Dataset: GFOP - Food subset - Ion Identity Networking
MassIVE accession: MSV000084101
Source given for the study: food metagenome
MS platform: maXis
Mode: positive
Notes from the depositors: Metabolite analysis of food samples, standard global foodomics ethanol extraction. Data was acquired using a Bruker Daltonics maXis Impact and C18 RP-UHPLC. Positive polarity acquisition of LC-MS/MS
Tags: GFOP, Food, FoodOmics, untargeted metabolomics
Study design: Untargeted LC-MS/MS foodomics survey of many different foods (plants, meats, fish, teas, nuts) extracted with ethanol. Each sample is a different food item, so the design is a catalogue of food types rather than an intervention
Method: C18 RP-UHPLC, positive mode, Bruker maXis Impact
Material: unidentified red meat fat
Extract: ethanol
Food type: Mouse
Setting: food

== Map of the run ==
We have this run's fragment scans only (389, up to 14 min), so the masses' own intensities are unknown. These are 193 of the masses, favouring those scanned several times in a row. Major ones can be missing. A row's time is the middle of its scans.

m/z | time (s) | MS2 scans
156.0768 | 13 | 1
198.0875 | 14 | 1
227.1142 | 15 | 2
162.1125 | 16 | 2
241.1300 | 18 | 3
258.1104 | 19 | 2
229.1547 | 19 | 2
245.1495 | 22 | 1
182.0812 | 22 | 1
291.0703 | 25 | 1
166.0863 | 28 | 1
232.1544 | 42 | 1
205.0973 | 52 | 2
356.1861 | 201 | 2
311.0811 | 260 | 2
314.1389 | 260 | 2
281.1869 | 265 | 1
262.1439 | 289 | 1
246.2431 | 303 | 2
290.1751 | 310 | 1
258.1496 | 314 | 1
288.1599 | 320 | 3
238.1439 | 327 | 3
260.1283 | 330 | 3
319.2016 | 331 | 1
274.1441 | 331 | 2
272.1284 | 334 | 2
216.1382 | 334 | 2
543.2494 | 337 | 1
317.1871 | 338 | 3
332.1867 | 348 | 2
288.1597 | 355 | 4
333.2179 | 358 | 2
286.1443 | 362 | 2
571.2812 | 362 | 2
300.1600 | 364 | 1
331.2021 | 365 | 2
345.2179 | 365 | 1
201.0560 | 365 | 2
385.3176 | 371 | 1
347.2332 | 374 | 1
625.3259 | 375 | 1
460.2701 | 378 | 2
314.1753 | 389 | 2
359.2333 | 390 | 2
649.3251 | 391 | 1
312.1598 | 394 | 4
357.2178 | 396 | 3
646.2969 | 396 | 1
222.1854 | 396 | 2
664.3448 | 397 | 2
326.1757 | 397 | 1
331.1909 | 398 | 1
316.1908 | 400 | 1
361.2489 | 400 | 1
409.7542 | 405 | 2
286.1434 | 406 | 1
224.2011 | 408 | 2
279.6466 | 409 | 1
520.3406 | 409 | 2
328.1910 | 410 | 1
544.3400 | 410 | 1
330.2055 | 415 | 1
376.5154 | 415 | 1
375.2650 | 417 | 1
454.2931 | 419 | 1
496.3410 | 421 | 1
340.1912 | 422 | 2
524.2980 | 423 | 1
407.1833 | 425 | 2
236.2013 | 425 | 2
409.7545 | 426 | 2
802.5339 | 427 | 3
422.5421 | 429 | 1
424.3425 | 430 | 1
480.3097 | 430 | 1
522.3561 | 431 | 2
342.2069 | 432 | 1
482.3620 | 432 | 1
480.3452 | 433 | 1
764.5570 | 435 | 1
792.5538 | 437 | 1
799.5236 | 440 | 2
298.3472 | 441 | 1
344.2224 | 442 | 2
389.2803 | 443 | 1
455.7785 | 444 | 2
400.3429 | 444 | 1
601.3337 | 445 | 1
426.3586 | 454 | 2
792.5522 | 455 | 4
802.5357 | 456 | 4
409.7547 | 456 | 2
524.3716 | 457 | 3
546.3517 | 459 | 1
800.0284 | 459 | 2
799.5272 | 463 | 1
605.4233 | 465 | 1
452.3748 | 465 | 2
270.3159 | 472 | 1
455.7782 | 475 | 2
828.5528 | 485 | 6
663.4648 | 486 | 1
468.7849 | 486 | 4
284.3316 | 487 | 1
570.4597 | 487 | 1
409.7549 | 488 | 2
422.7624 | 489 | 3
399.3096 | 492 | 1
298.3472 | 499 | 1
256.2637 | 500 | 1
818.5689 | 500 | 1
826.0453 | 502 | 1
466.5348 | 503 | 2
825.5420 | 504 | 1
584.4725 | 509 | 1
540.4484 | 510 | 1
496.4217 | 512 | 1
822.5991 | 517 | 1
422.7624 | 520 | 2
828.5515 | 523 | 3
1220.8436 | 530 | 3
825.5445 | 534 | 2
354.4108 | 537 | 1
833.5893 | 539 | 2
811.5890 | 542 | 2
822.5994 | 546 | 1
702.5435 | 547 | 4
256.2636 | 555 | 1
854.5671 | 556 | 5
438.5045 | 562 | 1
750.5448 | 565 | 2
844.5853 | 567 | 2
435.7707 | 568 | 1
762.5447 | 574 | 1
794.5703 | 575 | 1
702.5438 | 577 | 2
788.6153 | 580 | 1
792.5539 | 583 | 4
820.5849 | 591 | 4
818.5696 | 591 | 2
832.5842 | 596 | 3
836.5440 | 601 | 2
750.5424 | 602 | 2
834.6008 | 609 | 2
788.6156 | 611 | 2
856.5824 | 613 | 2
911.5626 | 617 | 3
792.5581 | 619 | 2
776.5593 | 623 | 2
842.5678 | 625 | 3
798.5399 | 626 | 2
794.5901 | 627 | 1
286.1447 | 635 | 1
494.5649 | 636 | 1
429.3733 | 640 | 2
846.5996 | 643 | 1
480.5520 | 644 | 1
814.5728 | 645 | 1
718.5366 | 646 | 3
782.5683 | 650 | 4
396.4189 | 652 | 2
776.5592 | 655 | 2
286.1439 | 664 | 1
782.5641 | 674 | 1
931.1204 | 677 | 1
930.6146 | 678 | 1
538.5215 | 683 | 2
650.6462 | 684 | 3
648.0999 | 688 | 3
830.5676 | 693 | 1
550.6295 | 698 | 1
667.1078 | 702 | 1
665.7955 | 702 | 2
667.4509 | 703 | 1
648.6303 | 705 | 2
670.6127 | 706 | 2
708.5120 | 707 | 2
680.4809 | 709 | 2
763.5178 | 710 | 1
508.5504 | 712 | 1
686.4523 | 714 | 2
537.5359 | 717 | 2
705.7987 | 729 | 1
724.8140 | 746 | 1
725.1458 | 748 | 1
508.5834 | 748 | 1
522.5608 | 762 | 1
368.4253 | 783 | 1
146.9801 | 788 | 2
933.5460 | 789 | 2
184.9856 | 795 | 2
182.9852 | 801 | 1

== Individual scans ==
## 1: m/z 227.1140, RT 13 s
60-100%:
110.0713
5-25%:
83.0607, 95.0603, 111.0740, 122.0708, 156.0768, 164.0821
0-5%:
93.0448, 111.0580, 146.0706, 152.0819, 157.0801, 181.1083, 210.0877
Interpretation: Carnosine, C9H14N4O3, [M+H]+, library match (level 2). SMILES NCCC(O)=NC(Cc1cnc[nH]1)C(=O)O. Belongs to Organic acids and derivatives / Peptidomimetics.
Annotated peaks: 210.0877 C9H12N3O3+; 181.1083 C8H13N4O+; 164.0821 C8H10N3O+; 156.0768 C6H10N3O2+; 152.0819 C7H10N3O+; 146.0706 C8H8N3+; 122.0708 C6H8N3+; 110.0713 C5H8N3+ histidine immonium; 95.0603 C5H7N2+; 93.0448 C5H5N2+; 83.0607 C4H7N2+ (piece *Cc1cnc[nH]1)

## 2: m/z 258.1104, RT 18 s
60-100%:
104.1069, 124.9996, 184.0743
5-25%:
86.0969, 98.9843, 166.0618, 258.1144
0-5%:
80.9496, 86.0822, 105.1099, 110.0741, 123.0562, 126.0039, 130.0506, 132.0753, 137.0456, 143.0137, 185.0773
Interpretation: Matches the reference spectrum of Glycero-3-phosphocholine. Formula C8H20NO6P, ion [M+H]+, structure C[N+](C)(C)CCOP(=O)([O-])OCC(O)CO.
Annotated peaks: 166.0618 C5H13NO3P+ (piece *P(=O)([O-])OCC[N+](C)(C)C); 124.9996 C2H6O4P+; 104.1069 C5H14NO+ choline; 98.9843 H4O4P+; 86.0969 C5H12N+

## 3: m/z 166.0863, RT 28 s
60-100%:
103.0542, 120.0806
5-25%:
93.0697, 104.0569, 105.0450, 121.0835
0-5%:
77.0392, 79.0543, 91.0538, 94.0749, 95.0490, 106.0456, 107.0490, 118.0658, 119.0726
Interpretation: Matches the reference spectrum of Phenylalanine. Formula C9H11NO2, ion [M+H]+, structure NC(Cc1ccccc1)C(=O)O.
Annotated peaks: 120.0806 C8H10N+ phenylalanine immonium; 118.0658 C8H8N+; 103.0542 C8H7+; 95.0490 C6H7O+; 93.0697 C7H9+ (piece *Cc1ccccc1); 91.0538 C7H7+ benzyl/tropylium; 79.0543 C6H7+ (piece *c1ccccc1)

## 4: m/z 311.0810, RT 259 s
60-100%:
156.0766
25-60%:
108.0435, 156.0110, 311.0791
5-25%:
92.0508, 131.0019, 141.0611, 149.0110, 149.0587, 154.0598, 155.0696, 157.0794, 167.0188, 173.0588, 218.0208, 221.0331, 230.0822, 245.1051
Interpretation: Level 2: Sulfadimethoxine | C12H14N4O4S | [M+H]+ | COc1cc(NS(=O)(=O)c2ccc(N)cc2)nc(OC)n1 The isomer Sulfadoxine (COc1ncnc(NS(=O)(=O)c2ccc(N)cc2)c1OC) fits about as well. Compound class: Benzenoids / Benzene and substituted derivatives.
Annotated peaks: 311.0791 precursor; 156.0766 C6H10N3O2+; 156.0110 C6H6NO2S+; 155.0696 C8H11O3+; 108.0435 C6H6NO+

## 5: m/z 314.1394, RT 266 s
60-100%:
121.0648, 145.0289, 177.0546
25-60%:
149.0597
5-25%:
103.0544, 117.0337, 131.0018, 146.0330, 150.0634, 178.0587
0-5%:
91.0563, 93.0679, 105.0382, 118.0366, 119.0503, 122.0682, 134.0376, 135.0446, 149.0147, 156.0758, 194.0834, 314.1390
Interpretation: [M+H]+, C18H19NO4, COc1cc(C=CC(=O)NCCc2ccc(O)cc2)ccc1O, feruloyltyramine [level 2]. (Benzenoids > Phenols).
Annotated peaks: 314.1390 precursor; 177.0546 C10H9O3+ feruloyl acylium; 149.0597 C9H9O2+ (piece *C=Cc1ccc(O)c(OC)c1); 145.0289 C9H5O2+; 121.0648 C8H9O+ (piece *CCc1ccc(O)cc1); 117.0337 C8H5O+; 103.0544 C8H7+

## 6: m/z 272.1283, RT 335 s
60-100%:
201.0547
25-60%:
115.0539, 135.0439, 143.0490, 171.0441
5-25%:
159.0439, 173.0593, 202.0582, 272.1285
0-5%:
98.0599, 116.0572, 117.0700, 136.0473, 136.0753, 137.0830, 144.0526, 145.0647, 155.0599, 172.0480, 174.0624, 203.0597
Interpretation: Level 2: Piperyline | C16H17NO3 | [M+H]+ | O=C(C=CC=Cc1ccc2c(c1)OCO2)N1CCCC1. Belongs to Organoheterocyclic compounds / Benzodioxoles.
Annotated peaks: 272.1285 precursor; 201.0547 C12H9O3+ (piece *C(=O)C=CC=Cc1ccc2c(c1)OCO2); 173.0593 C11H9O2+ (piece *C=CC=Cc1ccc2c(c1)OCO2); 171.0441 C11H7O2+; 159.0439 C10H7O2+; 145.0647 C10H9O+; 143.0490 C10H7O+; 136.0753 C8H10NO+; 135.0439 C8H7O2+; 117.0700 C9H9+; 115.0539 C9H7+; 98.0599 C5H8NO+ (piece *C(=O)N1CCCC1)

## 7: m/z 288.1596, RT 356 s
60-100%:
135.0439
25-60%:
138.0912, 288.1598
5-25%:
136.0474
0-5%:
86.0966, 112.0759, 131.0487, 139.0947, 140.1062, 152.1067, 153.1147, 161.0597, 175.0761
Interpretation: Putatively Piperanine (C17H21NO3, [M+H]+): c1cc2c(cc1CCC=CC(=O)N1CCCCC1)OCO2.
Annotated peaks: 288.1598 precursor; 175.0761 C11H11O2+ (piece *C=CCCc1ccc2c(c1)OCO2); 161.0597 C10H9O2+; 152.1067 C9H14NO+ (piece *CC=CC(=O)N1CCCCC1); 140.1062 C8H14NO+ (piece *C=CC(=O)N1CCCCC1); 138.0912 C8H12NO+ (piece *C=CC(=O)N1CCCCC1); 135.0439 C8H7O2+ methylenedioxybenzyl or methoxybenzoyl; 131.0487 C9H7O+

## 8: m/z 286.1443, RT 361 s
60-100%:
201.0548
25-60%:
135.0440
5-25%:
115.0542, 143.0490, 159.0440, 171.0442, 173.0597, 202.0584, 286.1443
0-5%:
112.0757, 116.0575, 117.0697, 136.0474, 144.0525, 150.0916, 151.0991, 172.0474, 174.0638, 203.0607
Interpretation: Neutral formula C17H19NO3 ([M+H]+); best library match Piperine, SMILES O=C(C=CC=Cc1ccc2c(c1)OCO2)N1CCCCC1. Class: Alkaloids and derivatives.
Annotated peaks: 286.1443 precursor; 201.0548 C12H9O3+ (piece *C(=O)C=CC=Cc1ccc2c(c1)OCO2); 173.0597 C11H9O2+ (piece *C=CC=Cc1ccc2c(c1)OCO2); 171.0442 C11H7O2+; 159.0440 C10H7O2+; 150.0916 C9H12NO+; 143.0490 C10H7O+; 135.0440 C8H7O2+; 117.0697 C9H9+; 115.0542 C9H7+; 112.0757 C6H10NO+ (piece *C(=O)N1CCCCC1)

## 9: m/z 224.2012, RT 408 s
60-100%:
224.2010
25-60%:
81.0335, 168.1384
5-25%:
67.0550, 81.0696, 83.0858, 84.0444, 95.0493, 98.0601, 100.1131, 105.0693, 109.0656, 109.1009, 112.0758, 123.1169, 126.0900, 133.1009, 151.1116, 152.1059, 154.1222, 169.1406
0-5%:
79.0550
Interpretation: Probably FA 10:2 amide of isobutylamine, C14H25NO, as [M+H]+.
Annotated peaks: 224.2010 precursor; 168.1384 C10H18NO+; 154.1222 C9H16NO+; 151.1116 C10H15O+; 123.1169 C9H15+; 112.0758 C6H10NO+; 109.1009 C8H13+; 109.0656 C7H9O+; 105.0693 C8H9+; 98.0601 C5H8NO+; 95.0493 C6H7O+; 84.0444 C4H6NO+; 83.0858 C6H11+; 81.0696 C6H9+; 81.0335 C5H5O+; 79.0550 C6H7+; 67.0550 C5H7+

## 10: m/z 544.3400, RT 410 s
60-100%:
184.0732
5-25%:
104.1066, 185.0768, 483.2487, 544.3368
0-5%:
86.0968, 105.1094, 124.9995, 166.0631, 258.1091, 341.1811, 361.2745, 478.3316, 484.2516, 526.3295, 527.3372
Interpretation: lysophosphatidylcholine; LPC 20:4; C28H50NO7P; [M+H]+.
Annotated peaks: 544.3368 precursor; 184.0732 C5H15NO4P+; 124.9995 C2H6O4P+; 104.1066 C5H14NO+; 86.0968 C5H12N+

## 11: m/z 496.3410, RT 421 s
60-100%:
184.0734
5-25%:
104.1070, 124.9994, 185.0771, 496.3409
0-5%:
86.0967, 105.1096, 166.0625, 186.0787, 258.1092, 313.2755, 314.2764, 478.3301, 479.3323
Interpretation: Lipid: LPC 16:0 (C24H50NO7P, [M+H]+).
Annotated peaks: 496.3409 precursor; 478.3301 C24H49NO6P+; 184.0734 C5H15NO4P+; 124.9994 C2H6O4P+; 104.1070 C5H14NO+

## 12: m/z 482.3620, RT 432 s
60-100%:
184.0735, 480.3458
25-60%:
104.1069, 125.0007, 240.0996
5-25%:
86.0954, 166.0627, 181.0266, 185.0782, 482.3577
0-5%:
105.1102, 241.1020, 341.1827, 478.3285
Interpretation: Probably LPC O-16:0, C24H52NO6P, as [M+H]+.
Annotated peaks: 482.3577 precursor; 240.0996 C8H19NO5P+; 184.0735 C5H15NO4P+; 181.0266 C5H10O5P+; 166.0627 C5H13NO3P+; 125.0007 C2H6O4P+; 104.1069 C5H14NO+; 86.0954 C5H12N+

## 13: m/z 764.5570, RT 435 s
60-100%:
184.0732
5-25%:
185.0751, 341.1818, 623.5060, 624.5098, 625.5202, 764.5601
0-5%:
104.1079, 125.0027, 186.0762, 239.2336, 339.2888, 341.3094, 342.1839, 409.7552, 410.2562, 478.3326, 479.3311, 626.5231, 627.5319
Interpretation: Lipid: PC O-36:6 (C44H78NO7P, [M+H]+).
Annotated peaks: 764.5601 precursor; 625.5202 C41H69O4+; 624.5098 C37H71NO4P+; 623.5060 C37H70NO4P+•; 184.0732 C5H15NO4P+

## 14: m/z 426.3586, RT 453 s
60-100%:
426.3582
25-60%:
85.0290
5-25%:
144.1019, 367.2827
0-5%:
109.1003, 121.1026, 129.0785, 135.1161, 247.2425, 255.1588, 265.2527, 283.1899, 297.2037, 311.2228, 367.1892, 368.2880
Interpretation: CAR 18:1, C25H47NO4, [M+H]+; acylcarnitine by its class-specific fragments.
Annotated peaks: 426.3582 precursor; 367.2827 C22H39O4+; 311.2228 C18H31O4+; 283.1899 C16H27O4+; 265.2527 C18H33O+; 255.1588 C14H23O4+; 247.2425 C18H31+; 144.1019 C7H14NO2+; 135.1161 C10H15+; 109.1003 C8H13+; 85.0290 C4H5O2+

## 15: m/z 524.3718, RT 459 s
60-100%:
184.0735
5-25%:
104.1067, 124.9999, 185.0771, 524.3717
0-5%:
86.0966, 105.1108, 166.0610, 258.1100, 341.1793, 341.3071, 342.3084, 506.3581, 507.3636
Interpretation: Fragments are those of a lysophosphatidylcholine. Mass fits LPC 18:0, C26H54NO7P, as [M+H]+.
Annotated peaks: 524.3717 precursor; 184.0735 C5H15NO4P+; 124.9999 C2H6O4P+; 104.1067 C5H14NO+

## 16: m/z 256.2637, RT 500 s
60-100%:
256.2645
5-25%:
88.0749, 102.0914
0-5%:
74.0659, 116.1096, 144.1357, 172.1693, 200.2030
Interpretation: [M+H]+ of C16H33NO; probably Palmitamide, CCCCCCCCCCCCCCCC(N)=O or a near isomer.
Annotated peaks: 256.2645 precursor; 172.1693 C10H22NO+; 102.0914 C5H12NO+; 88.0749 C4H10NO+

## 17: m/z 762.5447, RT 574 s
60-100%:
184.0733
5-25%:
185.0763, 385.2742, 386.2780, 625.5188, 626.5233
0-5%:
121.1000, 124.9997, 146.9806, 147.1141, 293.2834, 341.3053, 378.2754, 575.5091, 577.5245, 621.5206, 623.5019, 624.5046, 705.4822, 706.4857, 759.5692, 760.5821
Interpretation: Lipid: PC O-36:7 (C44H76NO7P, [M+H]+).
Annotated peaks: 385.2742 C25H37O3+; 378.2754 C19H41NO4P+; 184.0733 C5H15NO4P+

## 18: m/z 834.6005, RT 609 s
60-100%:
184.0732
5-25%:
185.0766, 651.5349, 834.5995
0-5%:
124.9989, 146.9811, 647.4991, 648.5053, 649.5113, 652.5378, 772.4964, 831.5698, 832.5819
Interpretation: Lipid PC 40:6 (C48H84NO8P, [M+H]+); chains and positions are not fixed.
Annotated peaks: 834.5995 precursor; 184.0732 C5H15NO4P+

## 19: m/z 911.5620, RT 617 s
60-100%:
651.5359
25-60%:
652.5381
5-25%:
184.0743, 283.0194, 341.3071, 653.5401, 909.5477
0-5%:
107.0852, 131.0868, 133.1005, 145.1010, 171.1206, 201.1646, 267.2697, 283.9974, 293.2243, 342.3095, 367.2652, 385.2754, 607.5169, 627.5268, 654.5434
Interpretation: A weak lead: PI 40:6, C49H83O13P, [M+H]+.
Annotated peaks: 651.5359 C43H71O4+

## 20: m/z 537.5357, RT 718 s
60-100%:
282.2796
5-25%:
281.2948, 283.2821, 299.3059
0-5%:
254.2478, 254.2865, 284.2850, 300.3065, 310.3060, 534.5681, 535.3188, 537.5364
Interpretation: [M+H]+ of C34H68N2O2; a weak lead is N-[2-(hexadecanoylamino)ethyl]hexadecanamide, CCCCCCCCCCCCCCCC(=O)NCCNC(=O)CCCCCCCCCCCCCCC or something close to it. Class: Fatty Acyls.
Annotated peaks: 537.5364 precursor; 299.3059 C18H39N2O+; 282.2796 C18H36NO+; 281.2948 C18H37N2+

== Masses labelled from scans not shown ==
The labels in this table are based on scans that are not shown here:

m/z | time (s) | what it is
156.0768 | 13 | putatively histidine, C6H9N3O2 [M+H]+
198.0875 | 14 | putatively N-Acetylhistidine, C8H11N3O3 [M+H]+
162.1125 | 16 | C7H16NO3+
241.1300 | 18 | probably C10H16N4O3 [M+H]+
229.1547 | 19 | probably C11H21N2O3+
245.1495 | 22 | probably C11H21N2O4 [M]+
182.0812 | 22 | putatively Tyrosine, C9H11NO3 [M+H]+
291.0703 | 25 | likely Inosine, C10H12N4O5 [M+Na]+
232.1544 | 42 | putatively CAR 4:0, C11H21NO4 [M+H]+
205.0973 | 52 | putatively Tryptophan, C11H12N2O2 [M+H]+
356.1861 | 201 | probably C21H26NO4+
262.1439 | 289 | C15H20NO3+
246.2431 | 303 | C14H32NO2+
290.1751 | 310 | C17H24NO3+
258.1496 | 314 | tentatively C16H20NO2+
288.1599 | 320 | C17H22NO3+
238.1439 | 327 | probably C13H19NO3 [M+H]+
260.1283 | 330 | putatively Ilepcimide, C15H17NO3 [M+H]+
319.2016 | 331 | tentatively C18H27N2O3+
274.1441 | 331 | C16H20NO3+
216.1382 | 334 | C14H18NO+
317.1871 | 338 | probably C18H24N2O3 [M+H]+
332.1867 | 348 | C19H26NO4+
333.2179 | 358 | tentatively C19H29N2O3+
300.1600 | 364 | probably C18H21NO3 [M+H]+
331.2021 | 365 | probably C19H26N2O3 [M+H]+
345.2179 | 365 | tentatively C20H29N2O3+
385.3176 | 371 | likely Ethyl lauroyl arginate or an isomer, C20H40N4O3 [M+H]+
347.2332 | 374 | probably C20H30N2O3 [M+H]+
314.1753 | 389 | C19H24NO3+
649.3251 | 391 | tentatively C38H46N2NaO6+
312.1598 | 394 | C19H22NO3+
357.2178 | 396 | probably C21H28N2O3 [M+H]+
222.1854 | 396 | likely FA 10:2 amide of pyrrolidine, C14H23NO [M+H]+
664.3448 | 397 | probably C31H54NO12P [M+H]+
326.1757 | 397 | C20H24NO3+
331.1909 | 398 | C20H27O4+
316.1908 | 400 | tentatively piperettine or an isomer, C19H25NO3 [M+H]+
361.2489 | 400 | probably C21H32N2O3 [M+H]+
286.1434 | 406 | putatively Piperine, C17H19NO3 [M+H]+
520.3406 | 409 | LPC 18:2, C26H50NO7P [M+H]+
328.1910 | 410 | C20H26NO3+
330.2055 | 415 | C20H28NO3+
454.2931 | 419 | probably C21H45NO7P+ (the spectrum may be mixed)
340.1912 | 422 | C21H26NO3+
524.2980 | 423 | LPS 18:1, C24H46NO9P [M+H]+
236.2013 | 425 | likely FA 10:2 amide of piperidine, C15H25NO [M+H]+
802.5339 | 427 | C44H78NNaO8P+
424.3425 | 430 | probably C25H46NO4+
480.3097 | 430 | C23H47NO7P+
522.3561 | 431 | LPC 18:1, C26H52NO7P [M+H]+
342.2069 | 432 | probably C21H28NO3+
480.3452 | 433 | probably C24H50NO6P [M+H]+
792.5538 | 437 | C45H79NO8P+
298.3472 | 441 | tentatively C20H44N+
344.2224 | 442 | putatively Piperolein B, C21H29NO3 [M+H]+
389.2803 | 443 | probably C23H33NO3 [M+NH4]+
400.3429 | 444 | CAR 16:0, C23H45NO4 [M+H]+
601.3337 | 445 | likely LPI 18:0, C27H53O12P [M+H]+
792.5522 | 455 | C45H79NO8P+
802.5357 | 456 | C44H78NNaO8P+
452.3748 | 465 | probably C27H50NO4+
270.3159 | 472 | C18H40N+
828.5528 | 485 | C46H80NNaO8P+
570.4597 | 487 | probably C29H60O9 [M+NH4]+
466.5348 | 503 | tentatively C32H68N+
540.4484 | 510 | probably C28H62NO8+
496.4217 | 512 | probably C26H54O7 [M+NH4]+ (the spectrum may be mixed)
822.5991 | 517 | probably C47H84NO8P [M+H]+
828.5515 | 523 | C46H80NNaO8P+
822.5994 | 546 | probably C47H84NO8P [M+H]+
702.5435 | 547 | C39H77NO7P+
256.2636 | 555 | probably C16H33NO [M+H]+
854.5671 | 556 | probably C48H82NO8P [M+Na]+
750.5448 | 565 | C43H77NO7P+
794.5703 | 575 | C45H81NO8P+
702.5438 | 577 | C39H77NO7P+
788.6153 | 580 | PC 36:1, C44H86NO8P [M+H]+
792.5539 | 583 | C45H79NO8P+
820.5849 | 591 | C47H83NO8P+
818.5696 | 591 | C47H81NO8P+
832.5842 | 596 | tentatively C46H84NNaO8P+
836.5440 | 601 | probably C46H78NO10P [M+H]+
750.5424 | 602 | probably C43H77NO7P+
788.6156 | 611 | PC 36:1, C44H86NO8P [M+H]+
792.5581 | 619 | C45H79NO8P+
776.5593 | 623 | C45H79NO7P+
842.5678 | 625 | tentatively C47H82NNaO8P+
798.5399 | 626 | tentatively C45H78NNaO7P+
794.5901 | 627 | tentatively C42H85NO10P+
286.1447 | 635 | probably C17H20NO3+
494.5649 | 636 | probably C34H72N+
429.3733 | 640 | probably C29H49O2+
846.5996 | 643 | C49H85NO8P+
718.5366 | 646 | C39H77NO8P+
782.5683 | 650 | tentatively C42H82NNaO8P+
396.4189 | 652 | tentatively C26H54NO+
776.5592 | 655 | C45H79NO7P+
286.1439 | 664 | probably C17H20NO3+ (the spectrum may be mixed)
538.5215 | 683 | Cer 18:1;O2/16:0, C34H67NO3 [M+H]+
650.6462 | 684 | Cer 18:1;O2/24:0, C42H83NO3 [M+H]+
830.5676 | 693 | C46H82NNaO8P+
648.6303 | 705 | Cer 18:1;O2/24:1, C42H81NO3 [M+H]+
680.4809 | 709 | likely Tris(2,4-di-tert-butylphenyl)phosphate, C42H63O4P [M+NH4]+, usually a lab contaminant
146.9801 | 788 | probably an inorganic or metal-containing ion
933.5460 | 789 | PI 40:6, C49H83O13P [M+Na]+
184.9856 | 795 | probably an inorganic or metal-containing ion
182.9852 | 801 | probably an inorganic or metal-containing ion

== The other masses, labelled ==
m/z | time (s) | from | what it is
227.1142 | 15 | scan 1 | putatively Carnosine, C9H14N4O3 [M+H]+
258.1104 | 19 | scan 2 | putatively Glycero-3-phosphocholine, C8H20NO6P [M+H]+
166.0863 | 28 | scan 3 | putatively Phenylalanine, C9H11NO2 [M+H]+
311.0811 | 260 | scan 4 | putatively Sulfadimethoxine or an isomer, C12H14N4O4S [M+H]+, often an added standard
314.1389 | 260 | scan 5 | putatively feruloyltyramine, C18H19NO4 [M+H]+
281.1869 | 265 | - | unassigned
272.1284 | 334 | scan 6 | putatively Piperyline, C16H17NO3 [M+H]+
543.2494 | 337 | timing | probably [2M+H]+ of the molecule that gives 272.1284 (putatively Piperyline)
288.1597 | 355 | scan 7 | putatively Piperanine, C17H21NO3 [M+H]+
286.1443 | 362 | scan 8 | putatively Piperine, C17H19NO3 [M+H]+
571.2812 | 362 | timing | probably [2M+H]+ of the molecule that gives 286.1443 (putatively Piperine)
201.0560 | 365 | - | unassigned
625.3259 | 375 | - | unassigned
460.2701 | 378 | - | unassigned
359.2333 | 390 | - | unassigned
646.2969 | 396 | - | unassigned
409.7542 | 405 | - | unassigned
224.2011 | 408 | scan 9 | likely FA 10:2 amide of isobutylamine, C14H25NO [M+H]+
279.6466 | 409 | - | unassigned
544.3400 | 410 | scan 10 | LPC 20:4, C28H50NO7P [M+H]+
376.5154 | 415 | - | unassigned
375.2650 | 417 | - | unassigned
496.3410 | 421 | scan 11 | LPC 16:0, C24H50NO7P [M+H]+
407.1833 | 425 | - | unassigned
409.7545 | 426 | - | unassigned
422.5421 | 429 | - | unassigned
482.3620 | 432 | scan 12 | likely LPC O-16:0, C24H52NO6P [M+H]+
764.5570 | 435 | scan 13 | PC O-36:6, C44H78NO7P [M+H]+
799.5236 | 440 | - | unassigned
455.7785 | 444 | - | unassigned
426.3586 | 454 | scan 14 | CAR 18:1, C25H47NO4 [M+H]+
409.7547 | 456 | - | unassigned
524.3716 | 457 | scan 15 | LPC 18:0, C26H54NO7P [M+H]+
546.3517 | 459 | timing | probably [M+Na]+ of the molecule that gives 524.3716 (LPC 18:0)
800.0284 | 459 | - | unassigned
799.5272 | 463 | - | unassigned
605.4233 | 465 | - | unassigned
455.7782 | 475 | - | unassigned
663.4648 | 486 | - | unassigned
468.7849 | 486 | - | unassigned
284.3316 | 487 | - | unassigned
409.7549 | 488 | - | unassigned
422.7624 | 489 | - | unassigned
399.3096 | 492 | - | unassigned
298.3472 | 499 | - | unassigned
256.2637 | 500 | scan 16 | likely Palmitamide or an isomer, C16H33NO [M+H]+, usually a lab contaminant
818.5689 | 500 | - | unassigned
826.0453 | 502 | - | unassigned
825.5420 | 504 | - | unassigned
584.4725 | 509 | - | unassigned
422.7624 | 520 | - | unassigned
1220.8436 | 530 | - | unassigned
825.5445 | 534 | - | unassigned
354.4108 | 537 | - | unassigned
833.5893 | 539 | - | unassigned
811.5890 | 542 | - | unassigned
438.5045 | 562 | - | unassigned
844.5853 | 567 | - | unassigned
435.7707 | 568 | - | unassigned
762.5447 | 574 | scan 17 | PC O-36:7, C44H76NO7P [M+H]+
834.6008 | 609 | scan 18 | PC 40:6, C48H84NO8P [M+H]+
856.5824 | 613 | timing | probably [M+Na]+ of the molecule that gives 834.6008 (PC 40:6)
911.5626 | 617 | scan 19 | tentatively PI 40:6, C49H83O13P [M+H]+
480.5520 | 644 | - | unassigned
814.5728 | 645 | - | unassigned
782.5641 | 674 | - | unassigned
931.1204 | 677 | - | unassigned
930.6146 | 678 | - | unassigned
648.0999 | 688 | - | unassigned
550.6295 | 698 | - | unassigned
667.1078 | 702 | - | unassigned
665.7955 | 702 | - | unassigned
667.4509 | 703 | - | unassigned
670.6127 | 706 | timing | probably [M+Na]+ of the molecule that gives 648.6303 (Cer 18:1;O2/24:1)
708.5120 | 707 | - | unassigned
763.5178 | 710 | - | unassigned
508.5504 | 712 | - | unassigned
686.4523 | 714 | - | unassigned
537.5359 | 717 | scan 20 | tentatively N-[2-(hexadecanoylamino)ethyl]hexadecanamide or an isomer, C34H68N2O2 [M+H]+, usually a lab contaminant
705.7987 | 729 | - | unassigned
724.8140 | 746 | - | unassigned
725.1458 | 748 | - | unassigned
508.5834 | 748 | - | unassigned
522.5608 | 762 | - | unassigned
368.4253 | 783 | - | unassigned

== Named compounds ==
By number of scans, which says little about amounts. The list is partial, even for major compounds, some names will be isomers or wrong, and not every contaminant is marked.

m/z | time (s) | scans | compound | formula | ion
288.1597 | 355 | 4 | putatively Piperanine | C17H21NO3 | [M+H]+
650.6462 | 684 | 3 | Cer 18:1;O2/24:0 | C42H83NO3 | [M+H]+
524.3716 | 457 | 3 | LPC 18:0 | C26H54NO7P | [M+H]+
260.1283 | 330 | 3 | putatively Ilepcimide | C15H17NO3 | [M+H]+
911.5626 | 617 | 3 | tentatively PI 40:6 | C49H83O13P | [M+H]+
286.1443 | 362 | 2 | putatively Piperine | C17H19NO3 | [M+H]+
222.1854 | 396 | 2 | likely FA 10:2 amide of pyrrolidine | C14H23NO | [M+H]+
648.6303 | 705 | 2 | Cer 18:1;O2/24:1 | C42H81NO3 | [M+H]+
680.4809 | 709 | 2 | likely Tris(2,4-di-tert-butylphenyl)phosphate, usually a lab contaminant | C42H63O4P | [M+NH4]+
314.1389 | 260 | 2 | putatively feruloyltyramine | C18H19NO4 | [M+H]+
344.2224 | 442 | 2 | putatively Piperolein B | C21H29NO3 | [M+H]+
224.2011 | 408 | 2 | likely FA 10:2 amide of isobutylamine | C14H25NO | [M+H]+
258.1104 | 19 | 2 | putatively Glycero-3-phosphocholine | C8H20NO6P | [M+H]+
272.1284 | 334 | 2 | putatively Piperyline | C16H17NO3 | [M+H]+
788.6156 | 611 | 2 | PC 36:1 | C44H86NO8P | [M+H]+
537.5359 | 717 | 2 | tentatively N-[2-(hexadecanoylamino)ethyl]hexadecanamide or an isomer, usually a lab contaminant | C34H68N2O2 | [M+H]+
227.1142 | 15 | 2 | putatively Carnosine | C9H14N4O3 | [M+H]+
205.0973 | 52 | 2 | putatively Tryptophan | C11H12N2O2 | [M+H]+
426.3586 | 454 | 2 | CAR 18:1 | C25H47NO4 | [M+H]+
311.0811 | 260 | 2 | putatively Sulfadimethoxine or an isomer, often an added standard | C12H14N4O4S | [M+H]+
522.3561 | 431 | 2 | LPC 18:1 | C26H52NO7P | [M+H]+
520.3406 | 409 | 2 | LPC 18:2 | C26H50NO7P | [M+H]+
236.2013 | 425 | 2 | likely FA 10:2 amide of piperidine | C15H25NO | [M+H]+
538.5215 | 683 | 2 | Cer 18:1;O2/16:0 | C34H67NO3 | [M+H]+
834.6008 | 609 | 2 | PC 40:6 | C48H84NO8P | [M+H]+
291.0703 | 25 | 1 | likely Inosine | C10H12N4O5 | [M+Na]+
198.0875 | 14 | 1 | putatively N-Acetylhistidine | C8H11N3O3 | [M+H]+
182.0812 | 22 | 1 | putatively Tyrosine | C9H11NO3 | [M+H]+
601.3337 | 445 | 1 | likely LPI 18:0 | C27H53O12P | [M+H]+
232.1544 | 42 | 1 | putatively CAR 4:0 | C11H21NO4 | [M+H]+
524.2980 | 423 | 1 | LPS 18:1 | C24H46NO9P | [M+H]+
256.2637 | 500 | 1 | likely Palmitamide or an isomer, usually a lab contaminant | C16H33NO | [M+H]+
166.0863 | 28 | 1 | putatively Phenylalanine | C9H11NO2 | [M+H]+
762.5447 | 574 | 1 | PC O-36:7 | C44H76NO7P | [M+H]+
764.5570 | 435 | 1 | PC O-36:6 | C44H78NO7P | [M+H]+
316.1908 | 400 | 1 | tentatively piperettine or an isomer | C19H25NO3 | [M+H]+
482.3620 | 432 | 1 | likely LPC O-16:0 | C24H52NO6P | [M+H]+
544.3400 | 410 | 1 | LPC 20:4 | C28H50NO7P | [M+H]+
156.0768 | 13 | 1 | putatively histidine | C6H9N3O2 | [M+H]+
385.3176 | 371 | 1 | likely Ethyl lauroyl arginate or an isomer | C20H40N4O3 | [M+H]+
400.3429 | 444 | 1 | CAR 16:0 | C23H45NO4 | [M+H]+
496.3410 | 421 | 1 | LPC 16:0 | C24H50NO7P | [M+H]+